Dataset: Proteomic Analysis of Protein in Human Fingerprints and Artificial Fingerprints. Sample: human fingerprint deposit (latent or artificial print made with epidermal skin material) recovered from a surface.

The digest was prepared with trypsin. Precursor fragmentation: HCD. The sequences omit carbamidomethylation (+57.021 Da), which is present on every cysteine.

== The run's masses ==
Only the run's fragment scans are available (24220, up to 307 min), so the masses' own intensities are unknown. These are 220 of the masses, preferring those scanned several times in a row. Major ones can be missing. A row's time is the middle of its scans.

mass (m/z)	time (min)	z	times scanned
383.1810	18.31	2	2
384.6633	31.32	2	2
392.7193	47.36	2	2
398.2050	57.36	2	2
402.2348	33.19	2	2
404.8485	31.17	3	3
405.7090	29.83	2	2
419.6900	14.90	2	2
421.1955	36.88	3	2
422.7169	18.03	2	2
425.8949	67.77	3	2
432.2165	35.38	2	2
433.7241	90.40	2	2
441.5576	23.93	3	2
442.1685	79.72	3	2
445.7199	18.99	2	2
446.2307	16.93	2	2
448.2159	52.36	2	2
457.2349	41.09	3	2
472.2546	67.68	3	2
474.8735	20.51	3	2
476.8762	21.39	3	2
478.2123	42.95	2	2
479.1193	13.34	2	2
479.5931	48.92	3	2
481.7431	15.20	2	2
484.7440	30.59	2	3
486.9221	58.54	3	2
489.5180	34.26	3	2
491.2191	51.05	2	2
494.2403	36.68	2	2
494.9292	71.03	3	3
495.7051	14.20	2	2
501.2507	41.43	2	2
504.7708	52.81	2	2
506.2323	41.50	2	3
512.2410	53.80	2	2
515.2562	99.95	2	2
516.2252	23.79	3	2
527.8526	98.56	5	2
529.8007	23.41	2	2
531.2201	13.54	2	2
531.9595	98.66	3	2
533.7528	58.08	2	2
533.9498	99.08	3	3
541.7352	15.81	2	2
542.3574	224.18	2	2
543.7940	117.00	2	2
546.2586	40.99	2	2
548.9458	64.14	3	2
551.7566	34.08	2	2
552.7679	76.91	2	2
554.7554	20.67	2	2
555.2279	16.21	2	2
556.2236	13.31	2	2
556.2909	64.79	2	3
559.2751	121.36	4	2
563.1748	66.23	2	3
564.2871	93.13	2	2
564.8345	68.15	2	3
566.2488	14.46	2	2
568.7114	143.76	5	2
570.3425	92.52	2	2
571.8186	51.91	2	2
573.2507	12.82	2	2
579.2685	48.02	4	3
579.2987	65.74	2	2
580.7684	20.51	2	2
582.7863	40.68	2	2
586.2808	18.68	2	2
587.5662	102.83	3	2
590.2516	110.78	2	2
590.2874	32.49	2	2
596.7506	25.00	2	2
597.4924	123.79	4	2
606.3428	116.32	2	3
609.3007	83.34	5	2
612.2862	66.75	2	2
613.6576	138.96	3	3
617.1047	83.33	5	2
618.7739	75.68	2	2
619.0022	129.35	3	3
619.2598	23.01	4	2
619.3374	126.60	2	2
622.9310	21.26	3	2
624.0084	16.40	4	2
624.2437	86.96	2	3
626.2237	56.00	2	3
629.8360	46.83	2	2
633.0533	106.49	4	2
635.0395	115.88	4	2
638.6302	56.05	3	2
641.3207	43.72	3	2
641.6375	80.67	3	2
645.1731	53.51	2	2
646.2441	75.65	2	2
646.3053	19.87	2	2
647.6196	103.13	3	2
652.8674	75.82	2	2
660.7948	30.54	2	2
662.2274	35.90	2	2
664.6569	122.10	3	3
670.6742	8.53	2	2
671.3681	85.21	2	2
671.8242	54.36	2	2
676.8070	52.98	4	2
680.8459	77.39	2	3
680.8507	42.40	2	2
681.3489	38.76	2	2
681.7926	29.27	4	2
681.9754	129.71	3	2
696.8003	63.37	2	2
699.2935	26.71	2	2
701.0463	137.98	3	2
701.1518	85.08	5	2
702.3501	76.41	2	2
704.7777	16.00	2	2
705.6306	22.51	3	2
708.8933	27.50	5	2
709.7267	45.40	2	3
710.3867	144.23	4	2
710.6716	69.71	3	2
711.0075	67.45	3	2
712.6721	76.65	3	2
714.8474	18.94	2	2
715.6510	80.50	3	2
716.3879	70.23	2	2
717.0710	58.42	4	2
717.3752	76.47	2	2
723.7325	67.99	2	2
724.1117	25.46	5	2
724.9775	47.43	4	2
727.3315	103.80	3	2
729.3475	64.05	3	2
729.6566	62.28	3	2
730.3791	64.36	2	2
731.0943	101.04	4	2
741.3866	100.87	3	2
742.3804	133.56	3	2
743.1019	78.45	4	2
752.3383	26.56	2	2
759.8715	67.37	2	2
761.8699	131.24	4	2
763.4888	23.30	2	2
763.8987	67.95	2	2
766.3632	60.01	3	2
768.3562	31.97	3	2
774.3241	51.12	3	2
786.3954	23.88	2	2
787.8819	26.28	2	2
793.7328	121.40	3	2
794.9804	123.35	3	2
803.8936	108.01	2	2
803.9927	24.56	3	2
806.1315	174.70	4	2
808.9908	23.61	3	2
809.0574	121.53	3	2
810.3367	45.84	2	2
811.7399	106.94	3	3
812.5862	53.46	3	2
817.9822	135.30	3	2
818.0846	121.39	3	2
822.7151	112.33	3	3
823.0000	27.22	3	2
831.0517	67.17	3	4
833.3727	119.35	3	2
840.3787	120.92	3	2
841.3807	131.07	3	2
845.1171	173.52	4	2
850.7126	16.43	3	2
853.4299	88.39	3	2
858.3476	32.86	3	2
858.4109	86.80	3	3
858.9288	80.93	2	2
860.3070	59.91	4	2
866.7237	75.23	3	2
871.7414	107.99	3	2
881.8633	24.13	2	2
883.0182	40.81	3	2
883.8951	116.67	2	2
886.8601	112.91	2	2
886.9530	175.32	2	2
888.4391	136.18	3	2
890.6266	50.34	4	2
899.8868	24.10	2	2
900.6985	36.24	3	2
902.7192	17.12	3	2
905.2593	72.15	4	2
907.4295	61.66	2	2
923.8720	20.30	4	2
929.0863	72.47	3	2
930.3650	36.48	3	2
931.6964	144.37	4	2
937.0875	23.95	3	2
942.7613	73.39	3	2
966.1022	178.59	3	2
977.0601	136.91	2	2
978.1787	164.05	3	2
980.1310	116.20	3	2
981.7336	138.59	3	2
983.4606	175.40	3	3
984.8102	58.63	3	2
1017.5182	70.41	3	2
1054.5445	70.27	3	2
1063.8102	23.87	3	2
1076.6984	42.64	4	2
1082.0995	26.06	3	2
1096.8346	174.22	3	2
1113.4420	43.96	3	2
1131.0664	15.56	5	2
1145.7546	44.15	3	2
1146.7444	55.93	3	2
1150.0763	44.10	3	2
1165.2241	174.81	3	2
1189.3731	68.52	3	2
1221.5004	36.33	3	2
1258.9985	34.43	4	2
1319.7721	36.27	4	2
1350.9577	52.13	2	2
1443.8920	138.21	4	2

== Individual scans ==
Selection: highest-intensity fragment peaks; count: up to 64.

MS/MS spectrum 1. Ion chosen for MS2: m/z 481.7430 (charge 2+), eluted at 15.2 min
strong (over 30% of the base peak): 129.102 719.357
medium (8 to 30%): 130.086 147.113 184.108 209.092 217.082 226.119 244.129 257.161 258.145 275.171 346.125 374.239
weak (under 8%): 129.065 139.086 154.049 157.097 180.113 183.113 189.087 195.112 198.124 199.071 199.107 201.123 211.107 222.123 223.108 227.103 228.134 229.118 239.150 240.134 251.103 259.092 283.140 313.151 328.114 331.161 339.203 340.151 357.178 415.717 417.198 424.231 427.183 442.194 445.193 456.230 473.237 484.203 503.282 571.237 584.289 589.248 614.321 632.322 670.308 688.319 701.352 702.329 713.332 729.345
Best match: DKSEEVQK
Assignment confidence: 0.99
Explained peaks:
147.11  y(1) +K
275.17  y(2) +Q
374.24  y(3) +V
503.28  y(4) +E
632.32  y(5) +E
719.36  y(6) +S
424.23  y(7)++ +K
244.13  b(2) +DK
331.16  b(3) +S
589.25  b(5) +EE
688.32  b(6) +V
129.10  y(1)-H2O
130.09  y(1)-NH3
257.16  y(2)-H2O
258.15  y(2)-NH3
701.35  y(6)-H2O
702.33  y(6)-NH3
415.72  y(7)-NH3++
226.12  b(2)-H2O
227.10  b(2)-NH3
313.15  b(3)-H2O
442.19  b(4)-H2O
571.24  b(5)-H2O
670.31  b(6)-H2O
189.09  internal-SE-CO
199.07  internal-SE-H2O
201.12  internal-EV-CO
211.11  internal-EV-H2O
217.08  internal-SE
228.13  internal-VQ
229.12  internal-EV
259.09  internal-EE
328.11  internal-SEE-H2O
346.13  internal-SEE
357.18  internal-EVQ
445.19  internal-SEEV

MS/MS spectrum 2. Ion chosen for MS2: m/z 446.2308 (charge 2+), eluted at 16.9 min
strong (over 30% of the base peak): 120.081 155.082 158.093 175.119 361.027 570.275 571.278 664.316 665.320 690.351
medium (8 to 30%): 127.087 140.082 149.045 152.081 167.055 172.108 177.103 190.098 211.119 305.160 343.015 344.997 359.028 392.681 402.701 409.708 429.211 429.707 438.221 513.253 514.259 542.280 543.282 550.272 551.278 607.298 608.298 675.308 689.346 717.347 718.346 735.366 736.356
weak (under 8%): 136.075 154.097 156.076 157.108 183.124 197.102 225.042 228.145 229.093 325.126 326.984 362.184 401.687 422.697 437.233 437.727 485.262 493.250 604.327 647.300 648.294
Best match: GR[+14.0157]GGGGGGFR
Assignment confidence: 0.90
Explained peaks:
175.12  y(1) +R
493.25  y(5)
550.27  y(6) +G
607.30  y(7) +G
664.32  y(8) +G
228.15  b(2) +GR[+14.0157]
513.25  b(7)
570.28  b(8) +G
717.35  b(9) +F
157.11  y(1)-H2O
158.09  y(1)-NH3
305.16  y(2)-NH3
362.18  y(3)-NH3
211.12  b(2)-NH3
438.22  b(6)-H2O
485.26  a(7)
542.28  a(8)
689.35  a(9)
229.09  internal-GGGG
120.08  imm F

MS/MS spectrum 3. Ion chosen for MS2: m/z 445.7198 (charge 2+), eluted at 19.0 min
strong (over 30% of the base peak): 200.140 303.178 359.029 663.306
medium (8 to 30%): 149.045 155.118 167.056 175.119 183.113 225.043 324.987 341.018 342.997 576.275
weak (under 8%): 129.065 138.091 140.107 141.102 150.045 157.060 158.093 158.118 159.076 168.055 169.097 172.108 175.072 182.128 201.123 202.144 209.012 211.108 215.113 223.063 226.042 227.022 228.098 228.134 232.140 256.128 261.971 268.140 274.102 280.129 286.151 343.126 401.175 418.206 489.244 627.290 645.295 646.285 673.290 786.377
Best match: NLSSADAGR
Assignment confidence: 0.99
Explained peaks:
175.12  y(1) +R
232.14  y(2) +G
303.18  y(3) +A
418.21  y(4) +D
489.24  y(5) +A
576.28  y(6) +S
663.31  y(7) +S
228.13  b(2) +NL
158.09  y(1)-NH3
215.11  y(2)-NH3
286.15  y(3)-NH3
401.18  y(4)-NH3
280.13  y(6)-NH3++
645.30  y(7)-H2O
646.29  y(7)-NH3
211.11  b(2)-NH3
200.14  a(2)
129.07  internal-AG
157.06  internal-SS-H2O
159.08  internal-SA
175.07  internal-SS
183.11  internal-LS-H2O
201.12  internal-LS
274.10  internal-SAD

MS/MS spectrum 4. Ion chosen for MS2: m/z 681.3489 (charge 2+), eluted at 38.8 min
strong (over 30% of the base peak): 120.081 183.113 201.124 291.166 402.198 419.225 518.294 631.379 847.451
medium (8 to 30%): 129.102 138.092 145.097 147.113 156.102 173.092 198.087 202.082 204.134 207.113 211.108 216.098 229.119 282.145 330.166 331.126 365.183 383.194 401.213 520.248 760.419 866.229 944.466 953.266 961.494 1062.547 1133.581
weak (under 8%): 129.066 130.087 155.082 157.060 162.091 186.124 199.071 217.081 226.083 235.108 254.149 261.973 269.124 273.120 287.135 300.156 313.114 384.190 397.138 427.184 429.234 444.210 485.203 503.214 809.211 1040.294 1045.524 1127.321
Best match: EVATNSELVQSGK
Assignment confidence: 0.99
Explained peaks:
147.11  y(1) +K
204.13  y(2) +G
291.17  y(3) +S
419.23  y(4) +Q
518.29  y(5) +V
631.38  y(6) +L
760.42  y(7) +E
847.45  y(8) +S
961.49  y(9) +N
1062.55  y(10) +T
1133.58  y(11) +A
229.12  b(2) +EV
300.16  b(3) +A
129.10  y(1)-H2O
130.09  y(1)-NH3
186.12  y(2)-H2O
401.21  y(4)-H2O
402.20  y(4)-NH3
944.47  y(9)-NH3
1045.52  y(10)-NH3
211.11  b(2)-H2O
282.15  b(3)-H2O
383.19  b(4)-H2O
201.12  a(2)
145.10  internal-AT-CO
155.08  internal-AT-H2O
173.09  internal-AT
198.09  internal-TN-H2O
199.07  internal-SE-H2O
202.08  internal-NS
216.10  internal-TN
217.08  internal-SE
269.12  internal-ATN-H2O
273.12  internal-QSG
287.14  internal-ATN
313.11  internal-NSE-H2O
330.17  internal-SEL
331.13  internal-NSE
429.23  internal-SELV
444.21  internal-NSEL

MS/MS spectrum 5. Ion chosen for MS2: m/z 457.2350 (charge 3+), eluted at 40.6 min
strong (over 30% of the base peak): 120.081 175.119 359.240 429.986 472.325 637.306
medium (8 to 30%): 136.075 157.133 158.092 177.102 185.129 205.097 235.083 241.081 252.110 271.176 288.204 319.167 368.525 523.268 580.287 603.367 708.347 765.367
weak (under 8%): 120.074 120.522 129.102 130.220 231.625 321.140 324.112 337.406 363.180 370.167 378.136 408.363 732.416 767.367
Best match: KNHEEEMLALR
Assignment confidence: 0.99
Explained peaks:
175.12  y(1) +R
288.20  y(2) +L
359.24  y(3) +A
472.33  y(4) +L
603.37  y(5) +M
732.42  y(6) +E
158.09  y(1)-NH3
271.18  y(2)-NH3
363.18  b(3)-NH3

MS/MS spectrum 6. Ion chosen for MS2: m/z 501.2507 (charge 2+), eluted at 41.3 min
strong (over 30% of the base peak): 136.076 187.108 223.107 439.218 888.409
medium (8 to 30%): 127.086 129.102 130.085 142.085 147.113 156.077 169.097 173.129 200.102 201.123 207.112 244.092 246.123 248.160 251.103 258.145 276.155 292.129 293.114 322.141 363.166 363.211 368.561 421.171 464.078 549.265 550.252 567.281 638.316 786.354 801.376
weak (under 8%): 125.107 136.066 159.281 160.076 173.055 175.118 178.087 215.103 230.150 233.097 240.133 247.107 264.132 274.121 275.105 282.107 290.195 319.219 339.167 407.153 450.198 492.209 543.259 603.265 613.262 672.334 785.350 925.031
Best match: ISYAQYEK
Assignment confidence: 0.99
Explained peaks:
147.11  y(1) +K
276.16  y(2) +E
439.22  y(3) +Y
567.28  y(4) +Q
638.32  y(5) +A
801.38  y(6) +Y
888.41  y(7) +S
201.12  b(2) +IS
129.10  y(1)-H2O
130.09  y(1)-NH3
258.15  y(2)-H2O
549.27  y(4)-H2O
550.25  y(4)-NH3
173.13  a(2)
322.14  internal-SYA
363.17  internal-YAQ
421.17  internal-QYE
450.20  internal-SYAQ
492.21  internal-AQYE
136.08  imm Y

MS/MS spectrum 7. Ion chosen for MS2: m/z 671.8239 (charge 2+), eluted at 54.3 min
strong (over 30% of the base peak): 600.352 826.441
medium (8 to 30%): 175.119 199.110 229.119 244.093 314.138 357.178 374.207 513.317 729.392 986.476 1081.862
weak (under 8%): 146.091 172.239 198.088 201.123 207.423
Best match: LDQCPESPLQR
Assignment confidence: 0.99
Explained peaks:
175.12  y(1) +R
513.32  y(4) +PLQ
600.35  y(5) +S
729.39  y(6) +E
826.44  y(7) +P
986.48  y(8) +C
229.12  b(2) +LD
357.18  b(3) +Q
201.12  a(2)
244.09  internal-DQ
314.14  internal-PES

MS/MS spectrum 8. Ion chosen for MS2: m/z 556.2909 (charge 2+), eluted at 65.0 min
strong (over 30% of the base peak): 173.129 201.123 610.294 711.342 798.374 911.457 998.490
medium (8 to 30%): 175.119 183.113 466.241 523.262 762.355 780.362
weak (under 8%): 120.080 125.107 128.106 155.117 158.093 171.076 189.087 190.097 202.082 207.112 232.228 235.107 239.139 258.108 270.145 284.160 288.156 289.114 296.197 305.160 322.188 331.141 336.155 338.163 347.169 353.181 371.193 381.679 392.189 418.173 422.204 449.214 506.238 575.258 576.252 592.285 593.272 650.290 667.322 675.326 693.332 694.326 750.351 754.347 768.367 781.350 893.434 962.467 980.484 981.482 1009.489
Best match: ISISTSGGSFR
Assignment confidence: 0.99
Explained peaks:
175.12  y(1) +R
322.19  y(2) +F
466.24  y(4) +GS
523.26  y(5) +G
610.29  y(6) +S
711.34  y(7) +T
798.37  y(8) +S
911.46  y(9) +I
998.49  y(10) +S
201.12  b(2) +IS
158.09  y(1)-NH3
305.16  y(2)-NH3
392.19  y(3)-NH3
449.21  y(4)-NH3
506.24  y(5)-NH3
592.29  y(6)-H2O
593.27  y(6)-NH3
693.33  y(7)-H2O
347.17  y(7)-H2O++
780.36  y(8)-H2O
781.35  y(8)-NH3
980.48  y(10)-H2O
183.11  b(2)-H2O
296.20  b(3)-H2O
173.13  a(2)
171.08  internal-ST-H2O
189.09  internal-ST
202.08  internal-SGG
207.11  internal-SF-CO
235.11  internal-SF
270.15  internal-SIS-H2O
288.16  internal-SIS
289.11  internal-SGGS
120.08  imm F
981.48  y(10)-H2O M+1

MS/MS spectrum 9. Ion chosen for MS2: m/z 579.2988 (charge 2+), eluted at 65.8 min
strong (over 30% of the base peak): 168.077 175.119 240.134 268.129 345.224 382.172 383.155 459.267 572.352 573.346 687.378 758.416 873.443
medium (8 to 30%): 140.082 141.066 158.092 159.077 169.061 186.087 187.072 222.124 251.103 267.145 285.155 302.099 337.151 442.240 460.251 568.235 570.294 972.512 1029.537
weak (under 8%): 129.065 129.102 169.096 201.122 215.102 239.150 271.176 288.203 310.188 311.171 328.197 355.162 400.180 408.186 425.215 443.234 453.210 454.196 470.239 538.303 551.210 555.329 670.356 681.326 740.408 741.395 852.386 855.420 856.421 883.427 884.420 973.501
Best match: QGVDADINGLR
Assignment confidence: 0.99
Explained peaks:
175.12  y(1) +R
288.20  y(2) +L
345.22  y(3) +G
459.27  y(4) +N
572.35  y(5) +I
687.38  y(6) +D
758.42  y(7) +A
873.44  y(8) +D
972.51  y(9) +V
1029.54  y(10) +G
186.09  b(2) +QG
285.16  b(3) +V
400.18  b(4) +D
271.18  y(2)-NH3
328.20  y(3)-NH3
442.24  y(4)-NH3
555.33  y(5)-NH3
670.36  y(6)-NH3
740.41  y(7)-H2O
741.40  y(7)-NH3
856.42  y(8)-NH3
168.08  b(2)-H2O
169.06  b(2)-NH3
267.15  b(3)-H2O
268.13  b(3)-NH3
382.17  b(4)-H2O
383.16  b(4)-NH3
453.21  b(5)-H2O
454.20  b(5)-NH3
568.24  b(6)-H2O
681.33  b(7)-H2O
852.39  b(9)-H2O
158.09  a(2)
570.29  parent-H2O++
159.08  internal-DA-CO
187.07  internal-DA
215.10  internal-VD
302.10  internal-DAD

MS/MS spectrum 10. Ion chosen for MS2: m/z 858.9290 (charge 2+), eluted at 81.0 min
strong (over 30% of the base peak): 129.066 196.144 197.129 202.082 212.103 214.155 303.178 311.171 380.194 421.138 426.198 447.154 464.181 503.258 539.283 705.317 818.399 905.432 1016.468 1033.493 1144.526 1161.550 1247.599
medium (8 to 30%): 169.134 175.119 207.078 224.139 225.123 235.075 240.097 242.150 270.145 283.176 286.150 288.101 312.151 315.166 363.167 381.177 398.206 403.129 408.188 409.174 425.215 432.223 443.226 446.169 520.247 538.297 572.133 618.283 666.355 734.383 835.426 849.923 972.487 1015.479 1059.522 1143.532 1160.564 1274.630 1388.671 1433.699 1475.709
Best match: QISNLQQSISDAEQR
Assignment confidence: 0.99
Explained peaks:
175.12  y(1) +R
303.18  y(2) +Q
432.22  y(3) +E
503.26  y(4) +A
618.28  y(5) +D
705.32  y(6) +S
818.40  y(7) +I
905.43  y(8) +S
1033.49  y(9) +Q
1161.55  y(10) +Q
1274.63  y(11) +L
1388.67  y(12) +N
1475.71  y(13) +S
242.15  b(2) +QI
443.23  b(4) +SN
286.15  y(2)-NH3
1015.48  y(9)-H2O
1016.47  y(9)-NH3
1143.53  y(10)-H2O
1144.53  y(10)-NH3
224.14  b(2)-H2O
225.12  b(2)-NH3
311.17  b(3)-H2O
425.22  b(4)-H2O
426.20  b(4)-NH3
538.30  b(5)-H2O
539.28  b(5)-NH3
666.36  b(6)-H2O
214.16  a(2)
849.92  parent-H2O++
202.08  internal-SN
315.17  internal-ISN

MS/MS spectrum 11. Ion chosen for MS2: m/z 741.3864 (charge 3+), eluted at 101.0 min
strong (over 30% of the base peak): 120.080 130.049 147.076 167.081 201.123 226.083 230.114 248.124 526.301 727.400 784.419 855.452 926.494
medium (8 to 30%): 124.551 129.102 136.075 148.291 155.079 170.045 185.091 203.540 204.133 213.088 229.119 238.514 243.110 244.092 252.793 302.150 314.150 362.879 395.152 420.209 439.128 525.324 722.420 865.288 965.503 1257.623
Best match: ENPVKGSPGVPSFAAGPPISEGK
Assignment confidence: 0.90
Explained peaks:
204.13  y(2) +GK
420.21  y(4) +SE
727.40  y(7) +PPI
784.42  y(8) +G
855.45  y(9) +A
926.49  y(10) +A
244.09  b(2) +EN
965.50  b(10)
129.10  y(1)-H2O
226.08  b(2)-H2O
120.08  imm F

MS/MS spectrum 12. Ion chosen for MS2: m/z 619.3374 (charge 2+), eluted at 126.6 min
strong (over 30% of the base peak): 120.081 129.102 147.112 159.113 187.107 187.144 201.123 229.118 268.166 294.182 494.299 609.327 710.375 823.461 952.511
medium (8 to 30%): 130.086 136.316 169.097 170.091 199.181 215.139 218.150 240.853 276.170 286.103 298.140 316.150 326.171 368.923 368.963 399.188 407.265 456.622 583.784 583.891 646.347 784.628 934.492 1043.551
Best match: VSVELTN[+0.9840]SLFK
Assignment confidence: 0.99
Explained peaks:
147.11  y(1) +K
294.18  y(2) +F
407.27  y(3) +L
494.30  y(4) +S
609.33  y(5) +N[+0.9840]
710.38  y(6) +T
823.46  y(7) +L
952.51  y(8) +E
187.11  b(2) +VS
129.10  y(1)-H2O
130.09  y(1)-NH3
276.17  y(2)-H2O
934.49  y(8)-H2O
169.10  b(2)-H2O
268.17  b(3)-H2O
159.11  a(2)
187.14  internal-LT-CO
201.12  internal-SL
215.14  internal-LT
229.12  internal-VE
298.14  internal-SVE-H2O
316.15  internal-SVE
120.08  imm F

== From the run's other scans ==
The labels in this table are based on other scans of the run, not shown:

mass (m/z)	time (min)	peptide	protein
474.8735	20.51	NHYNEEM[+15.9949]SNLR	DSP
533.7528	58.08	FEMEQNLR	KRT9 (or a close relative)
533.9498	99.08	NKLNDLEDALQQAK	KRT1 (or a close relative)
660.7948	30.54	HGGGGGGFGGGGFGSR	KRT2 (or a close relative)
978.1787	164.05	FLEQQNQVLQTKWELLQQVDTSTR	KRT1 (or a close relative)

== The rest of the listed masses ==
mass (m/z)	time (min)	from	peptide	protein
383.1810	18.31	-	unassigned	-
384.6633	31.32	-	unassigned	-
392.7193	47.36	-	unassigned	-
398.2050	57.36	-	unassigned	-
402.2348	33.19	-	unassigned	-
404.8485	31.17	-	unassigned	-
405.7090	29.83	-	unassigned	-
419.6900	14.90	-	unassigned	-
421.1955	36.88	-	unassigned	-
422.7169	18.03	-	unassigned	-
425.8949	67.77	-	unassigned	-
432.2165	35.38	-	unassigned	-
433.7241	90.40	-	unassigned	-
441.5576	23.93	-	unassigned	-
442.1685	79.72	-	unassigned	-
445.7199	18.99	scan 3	NLSSADAGR	PKP1
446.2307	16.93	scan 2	GR[+14.0157]GGGGGGFR	KRT2 (or a close relative)
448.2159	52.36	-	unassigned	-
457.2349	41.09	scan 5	KNHEEEMLALR	KRT16 (or a close relative)
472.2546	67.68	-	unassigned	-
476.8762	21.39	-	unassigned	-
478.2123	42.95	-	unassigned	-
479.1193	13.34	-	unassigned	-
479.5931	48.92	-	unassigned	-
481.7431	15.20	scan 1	DKSEEVQK	DSP
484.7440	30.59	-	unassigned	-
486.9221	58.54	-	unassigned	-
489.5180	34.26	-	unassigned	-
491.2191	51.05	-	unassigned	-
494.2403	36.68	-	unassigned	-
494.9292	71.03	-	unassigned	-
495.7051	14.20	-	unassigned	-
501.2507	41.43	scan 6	ISYAQYEK	TGM3
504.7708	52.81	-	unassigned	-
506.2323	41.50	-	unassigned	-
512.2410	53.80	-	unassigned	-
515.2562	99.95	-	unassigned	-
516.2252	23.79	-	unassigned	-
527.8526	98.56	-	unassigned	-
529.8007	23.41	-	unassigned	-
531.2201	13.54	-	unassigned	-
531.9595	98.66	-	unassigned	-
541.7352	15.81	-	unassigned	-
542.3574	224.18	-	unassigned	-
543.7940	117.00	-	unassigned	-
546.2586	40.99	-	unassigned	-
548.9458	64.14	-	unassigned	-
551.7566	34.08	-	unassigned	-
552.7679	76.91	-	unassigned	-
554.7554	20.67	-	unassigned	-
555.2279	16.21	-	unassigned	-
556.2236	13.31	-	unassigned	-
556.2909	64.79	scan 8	ISISTSGGSFR	KRT5 (or a close relative)
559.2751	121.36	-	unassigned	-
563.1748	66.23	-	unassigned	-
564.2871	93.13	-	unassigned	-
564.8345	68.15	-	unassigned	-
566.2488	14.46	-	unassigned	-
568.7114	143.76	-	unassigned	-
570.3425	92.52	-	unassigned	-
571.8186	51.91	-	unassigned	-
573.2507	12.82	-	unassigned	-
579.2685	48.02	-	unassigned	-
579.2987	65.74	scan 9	QGVDADINGLR	KRT9 (or a close relative)
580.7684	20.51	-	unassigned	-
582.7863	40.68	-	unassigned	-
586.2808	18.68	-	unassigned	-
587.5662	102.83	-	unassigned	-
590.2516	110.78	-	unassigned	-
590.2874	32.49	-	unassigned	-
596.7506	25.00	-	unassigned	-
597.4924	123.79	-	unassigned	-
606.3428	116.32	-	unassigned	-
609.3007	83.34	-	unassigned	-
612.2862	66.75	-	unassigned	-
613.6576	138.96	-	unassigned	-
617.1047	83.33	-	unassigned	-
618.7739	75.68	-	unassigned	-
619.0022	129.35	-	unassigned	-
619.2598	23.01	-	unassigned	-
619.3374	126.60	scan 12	VSVELTN[+0.9840]SLFK	JUP
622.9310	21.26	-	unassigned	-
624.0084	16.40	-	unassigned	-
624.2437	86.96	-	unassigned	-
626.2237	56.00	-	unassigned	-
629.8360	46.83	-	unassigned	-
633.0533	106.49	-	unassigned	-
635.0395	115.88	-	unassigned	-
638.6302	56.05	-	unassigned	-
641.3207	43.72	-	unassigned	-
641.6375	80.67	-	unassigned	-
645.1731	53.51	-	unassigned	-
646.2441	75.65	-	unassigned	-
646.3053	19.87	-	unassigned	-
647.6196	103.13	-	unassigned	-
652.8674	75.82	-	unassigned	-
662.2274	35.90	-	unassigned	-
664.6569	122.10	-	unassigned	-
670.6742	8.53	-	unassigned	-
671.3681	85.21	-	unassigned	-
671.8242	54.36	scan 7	LDQCPESPLQR	KPRP (or a close relative)
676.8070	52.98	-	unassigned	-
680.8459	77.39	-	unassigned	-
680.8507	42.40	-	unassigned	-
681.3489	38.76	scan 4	EVATNSELVQSGK	KRT14 (or a close relative)
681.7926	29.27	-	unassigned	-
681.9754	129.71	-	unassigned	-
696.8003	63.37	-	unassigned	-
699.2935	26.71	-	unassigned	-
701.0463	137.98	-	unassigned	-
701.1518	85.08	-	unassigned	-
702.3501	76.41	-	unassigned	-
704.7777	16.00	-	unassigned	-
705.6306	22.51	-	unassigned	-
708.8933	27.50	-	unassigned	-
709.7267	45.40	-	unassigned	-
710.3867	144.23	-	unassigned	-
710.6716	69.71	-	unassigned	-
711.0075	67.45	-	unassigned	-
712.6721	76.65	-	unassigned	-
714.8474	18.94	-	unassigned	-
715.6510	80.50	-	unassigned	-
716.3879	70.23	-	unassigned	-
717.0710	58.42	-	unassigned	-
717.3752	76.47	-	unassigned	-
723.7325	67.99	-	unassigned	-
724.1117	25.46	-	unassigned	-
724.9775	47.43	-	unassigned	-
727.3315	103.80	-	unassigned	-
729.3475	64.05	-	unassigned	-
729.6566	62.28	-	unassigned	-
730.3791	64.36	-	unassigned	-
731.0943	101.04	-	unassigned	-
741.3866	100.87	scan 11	ENPVKGSPGVPSFAAGPPISEGK	CDSN
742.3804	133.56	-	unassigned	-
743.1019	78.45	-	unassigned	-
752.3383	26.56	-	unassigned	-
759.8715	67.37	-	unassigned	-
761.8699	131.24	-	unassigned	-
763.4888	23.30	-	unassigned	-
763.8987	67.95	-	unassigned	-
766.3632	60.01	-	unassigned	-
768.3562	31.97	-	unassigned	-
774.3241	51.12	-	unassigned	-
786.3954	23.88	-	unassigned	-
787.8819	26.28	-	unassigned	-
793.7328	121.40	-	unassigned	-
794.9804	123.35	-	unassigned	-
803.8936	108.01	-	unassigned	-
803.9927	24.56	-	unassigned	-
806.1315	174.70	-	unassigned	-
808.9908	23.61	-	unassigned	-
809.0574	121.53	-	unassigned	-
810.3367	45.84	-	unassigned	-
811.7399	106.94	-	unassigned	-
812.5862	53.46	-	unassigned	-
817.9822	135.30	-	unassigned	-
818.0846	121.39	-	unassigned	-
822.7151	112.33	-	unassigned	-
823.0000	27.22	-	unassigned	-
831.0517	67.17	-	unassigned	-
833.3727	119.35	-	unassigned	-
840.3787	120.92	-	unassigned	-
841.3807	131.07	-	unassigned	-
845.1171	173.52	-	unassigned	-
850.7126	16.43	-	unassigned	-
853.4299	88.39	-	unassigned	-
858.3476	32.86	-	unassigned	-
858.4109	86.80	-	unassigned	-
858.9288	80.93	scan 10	QISNLQQSISDAEQR	KRT1 (or a close relative)
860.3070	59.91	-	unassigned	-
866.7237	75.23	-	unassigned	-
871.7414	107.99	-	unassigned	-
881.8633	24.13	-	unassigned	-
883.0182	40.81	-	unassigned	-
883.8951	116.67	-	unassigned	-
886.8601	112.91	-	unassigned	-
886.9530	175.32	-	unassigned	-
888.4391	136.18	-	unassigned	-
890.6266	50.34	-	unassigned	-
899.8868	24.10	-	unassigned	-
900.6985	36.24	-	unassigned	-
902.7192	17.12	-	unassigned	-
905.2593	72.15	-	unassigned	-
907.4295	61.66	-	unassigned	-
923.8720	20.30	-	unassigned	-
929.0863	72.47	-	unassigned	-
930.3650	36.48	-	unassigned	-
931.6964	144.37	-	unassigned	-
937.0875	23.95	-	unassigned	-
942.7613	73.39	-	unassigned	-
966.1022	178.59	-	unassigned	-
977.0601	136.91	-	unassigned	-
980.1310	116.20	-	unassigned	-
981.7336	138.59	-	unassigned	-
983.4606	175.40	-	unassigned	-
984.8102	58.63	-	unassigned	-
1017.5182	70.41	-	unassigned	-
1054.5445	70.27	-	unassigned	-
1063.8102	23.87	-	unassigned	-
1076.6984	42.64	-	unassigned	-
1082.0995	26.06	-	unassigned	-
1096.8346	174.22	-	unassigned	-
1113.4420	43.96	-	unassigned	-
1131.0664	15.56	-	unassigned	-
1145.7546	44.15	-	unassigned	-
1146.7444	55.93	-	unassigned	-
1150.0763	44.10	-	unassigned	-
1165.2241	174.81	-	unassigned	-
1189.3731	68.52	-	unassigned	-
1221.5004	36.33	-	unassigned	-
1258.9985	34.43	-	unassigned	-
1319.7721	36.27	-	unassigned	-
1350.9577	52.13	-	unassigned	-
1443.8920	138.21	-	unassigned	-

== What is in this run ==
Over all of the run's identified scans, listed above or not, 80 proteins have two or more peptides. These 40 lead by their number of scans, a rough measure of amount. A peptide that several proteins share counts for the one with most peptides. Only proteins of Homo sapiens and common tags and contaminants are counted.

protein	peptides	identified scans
Keratin, type I cytoskeletal 9 (KRT9, P35527)	89	625
Keratin, type II cytoskeletal 1 (KRT1, P04264)	102	536
Hornerin (HRNR, Q86YZ3)	122	232
Keratin, type I cytoskeletal 10 (KRT10, P13645)	48	183
Keratin, type II cytoskeletal 2 epidermal (KRT2, P35908)	55	163
Desmoplakin (DSP, P15924)	83	105
Keratin, type I cytoskeletal 14 (KRT14, P02533)	36	92
Keratin, type II cytoskeletal 5 (KRT5, P13647)	35	75
Trypsin (P00761, Sus scrofa), a common contaminant	9	62
Keratin, type I cytoskeletal 16 (KRT16, P08779)	19	42
Desmoglein-1 (DSG1, Q02413)	21	37
Filaggrin (FLG, P20930)	27	34
Junction plakoglobin (JUP, P14923)	21	31
Keratin, type II cytoskeletal 6B (KRT6B, P04259)	19	29
Suprabasin (SBSN, Q6UWP8)	17	27
Filaggrin-2 (FLG2, Q5D862)	18	25
Keratin, type II cytoskeletal 78 (KRT78, Q8N1N4)	18	23
Keratinocyte proline-rich protein (KPRP, Q5T749)	16	23
Desmocollin-1 (DSC1, Q08554)	10	17
Plakophilin-1 (PKP1, Q13835)	12	13
Protein-glutamine gamma-glutamyltransferase E (TGM3, Q08188)	12	13
Glyceraldehyde-3-phosphate dehydrogenase (GAPDH, P04406)	11	13
Keratin, type I cytoskeletal 17 (KRT17, Q04695)	10	13
Arginase-1 (ARG1, P05089)	10	12
Catalase (CAT, P04040)	10	10
Serpin B12 (SERPINB12, Q96P63)	8	9
Corneodesmosin (CDSN, Q15517)	6	9
Alpha-enolase (ENO1, P06733)	8	8
Keratin, type II cytoskeletal 80 (KRT80, Q6KB66)	7	8
Serpin A12 (SERPINA12, Q8IW75)	7	7
Prelamin-A/C (LMNA, P02545)	7	7
Protein-glutamine gamma-glutamyltransferase K (TGM1, P22735)	7	7
Cystatin-A (CSTA, P01040)	6	7
Zinc-alpha-2-glycoprotein (AZGP1, P25311)	6	6
Pyruvate kinase PKM (PKM, P14618)	6	6
Calmodulin-like protein 5 (CALML5, Q9NZT1)	5	6
Ubiquitin-ribosomal protein eL40 fusion protein (UBA52, P62987) (or a close relative)	5	6
Peroxiredoxin-2 (PRDX2, P32119)	5	6
Serpin B3 (SERPINB3, P29508)	5	5
Elongation factor 2 (EEF2, P13639)	5	5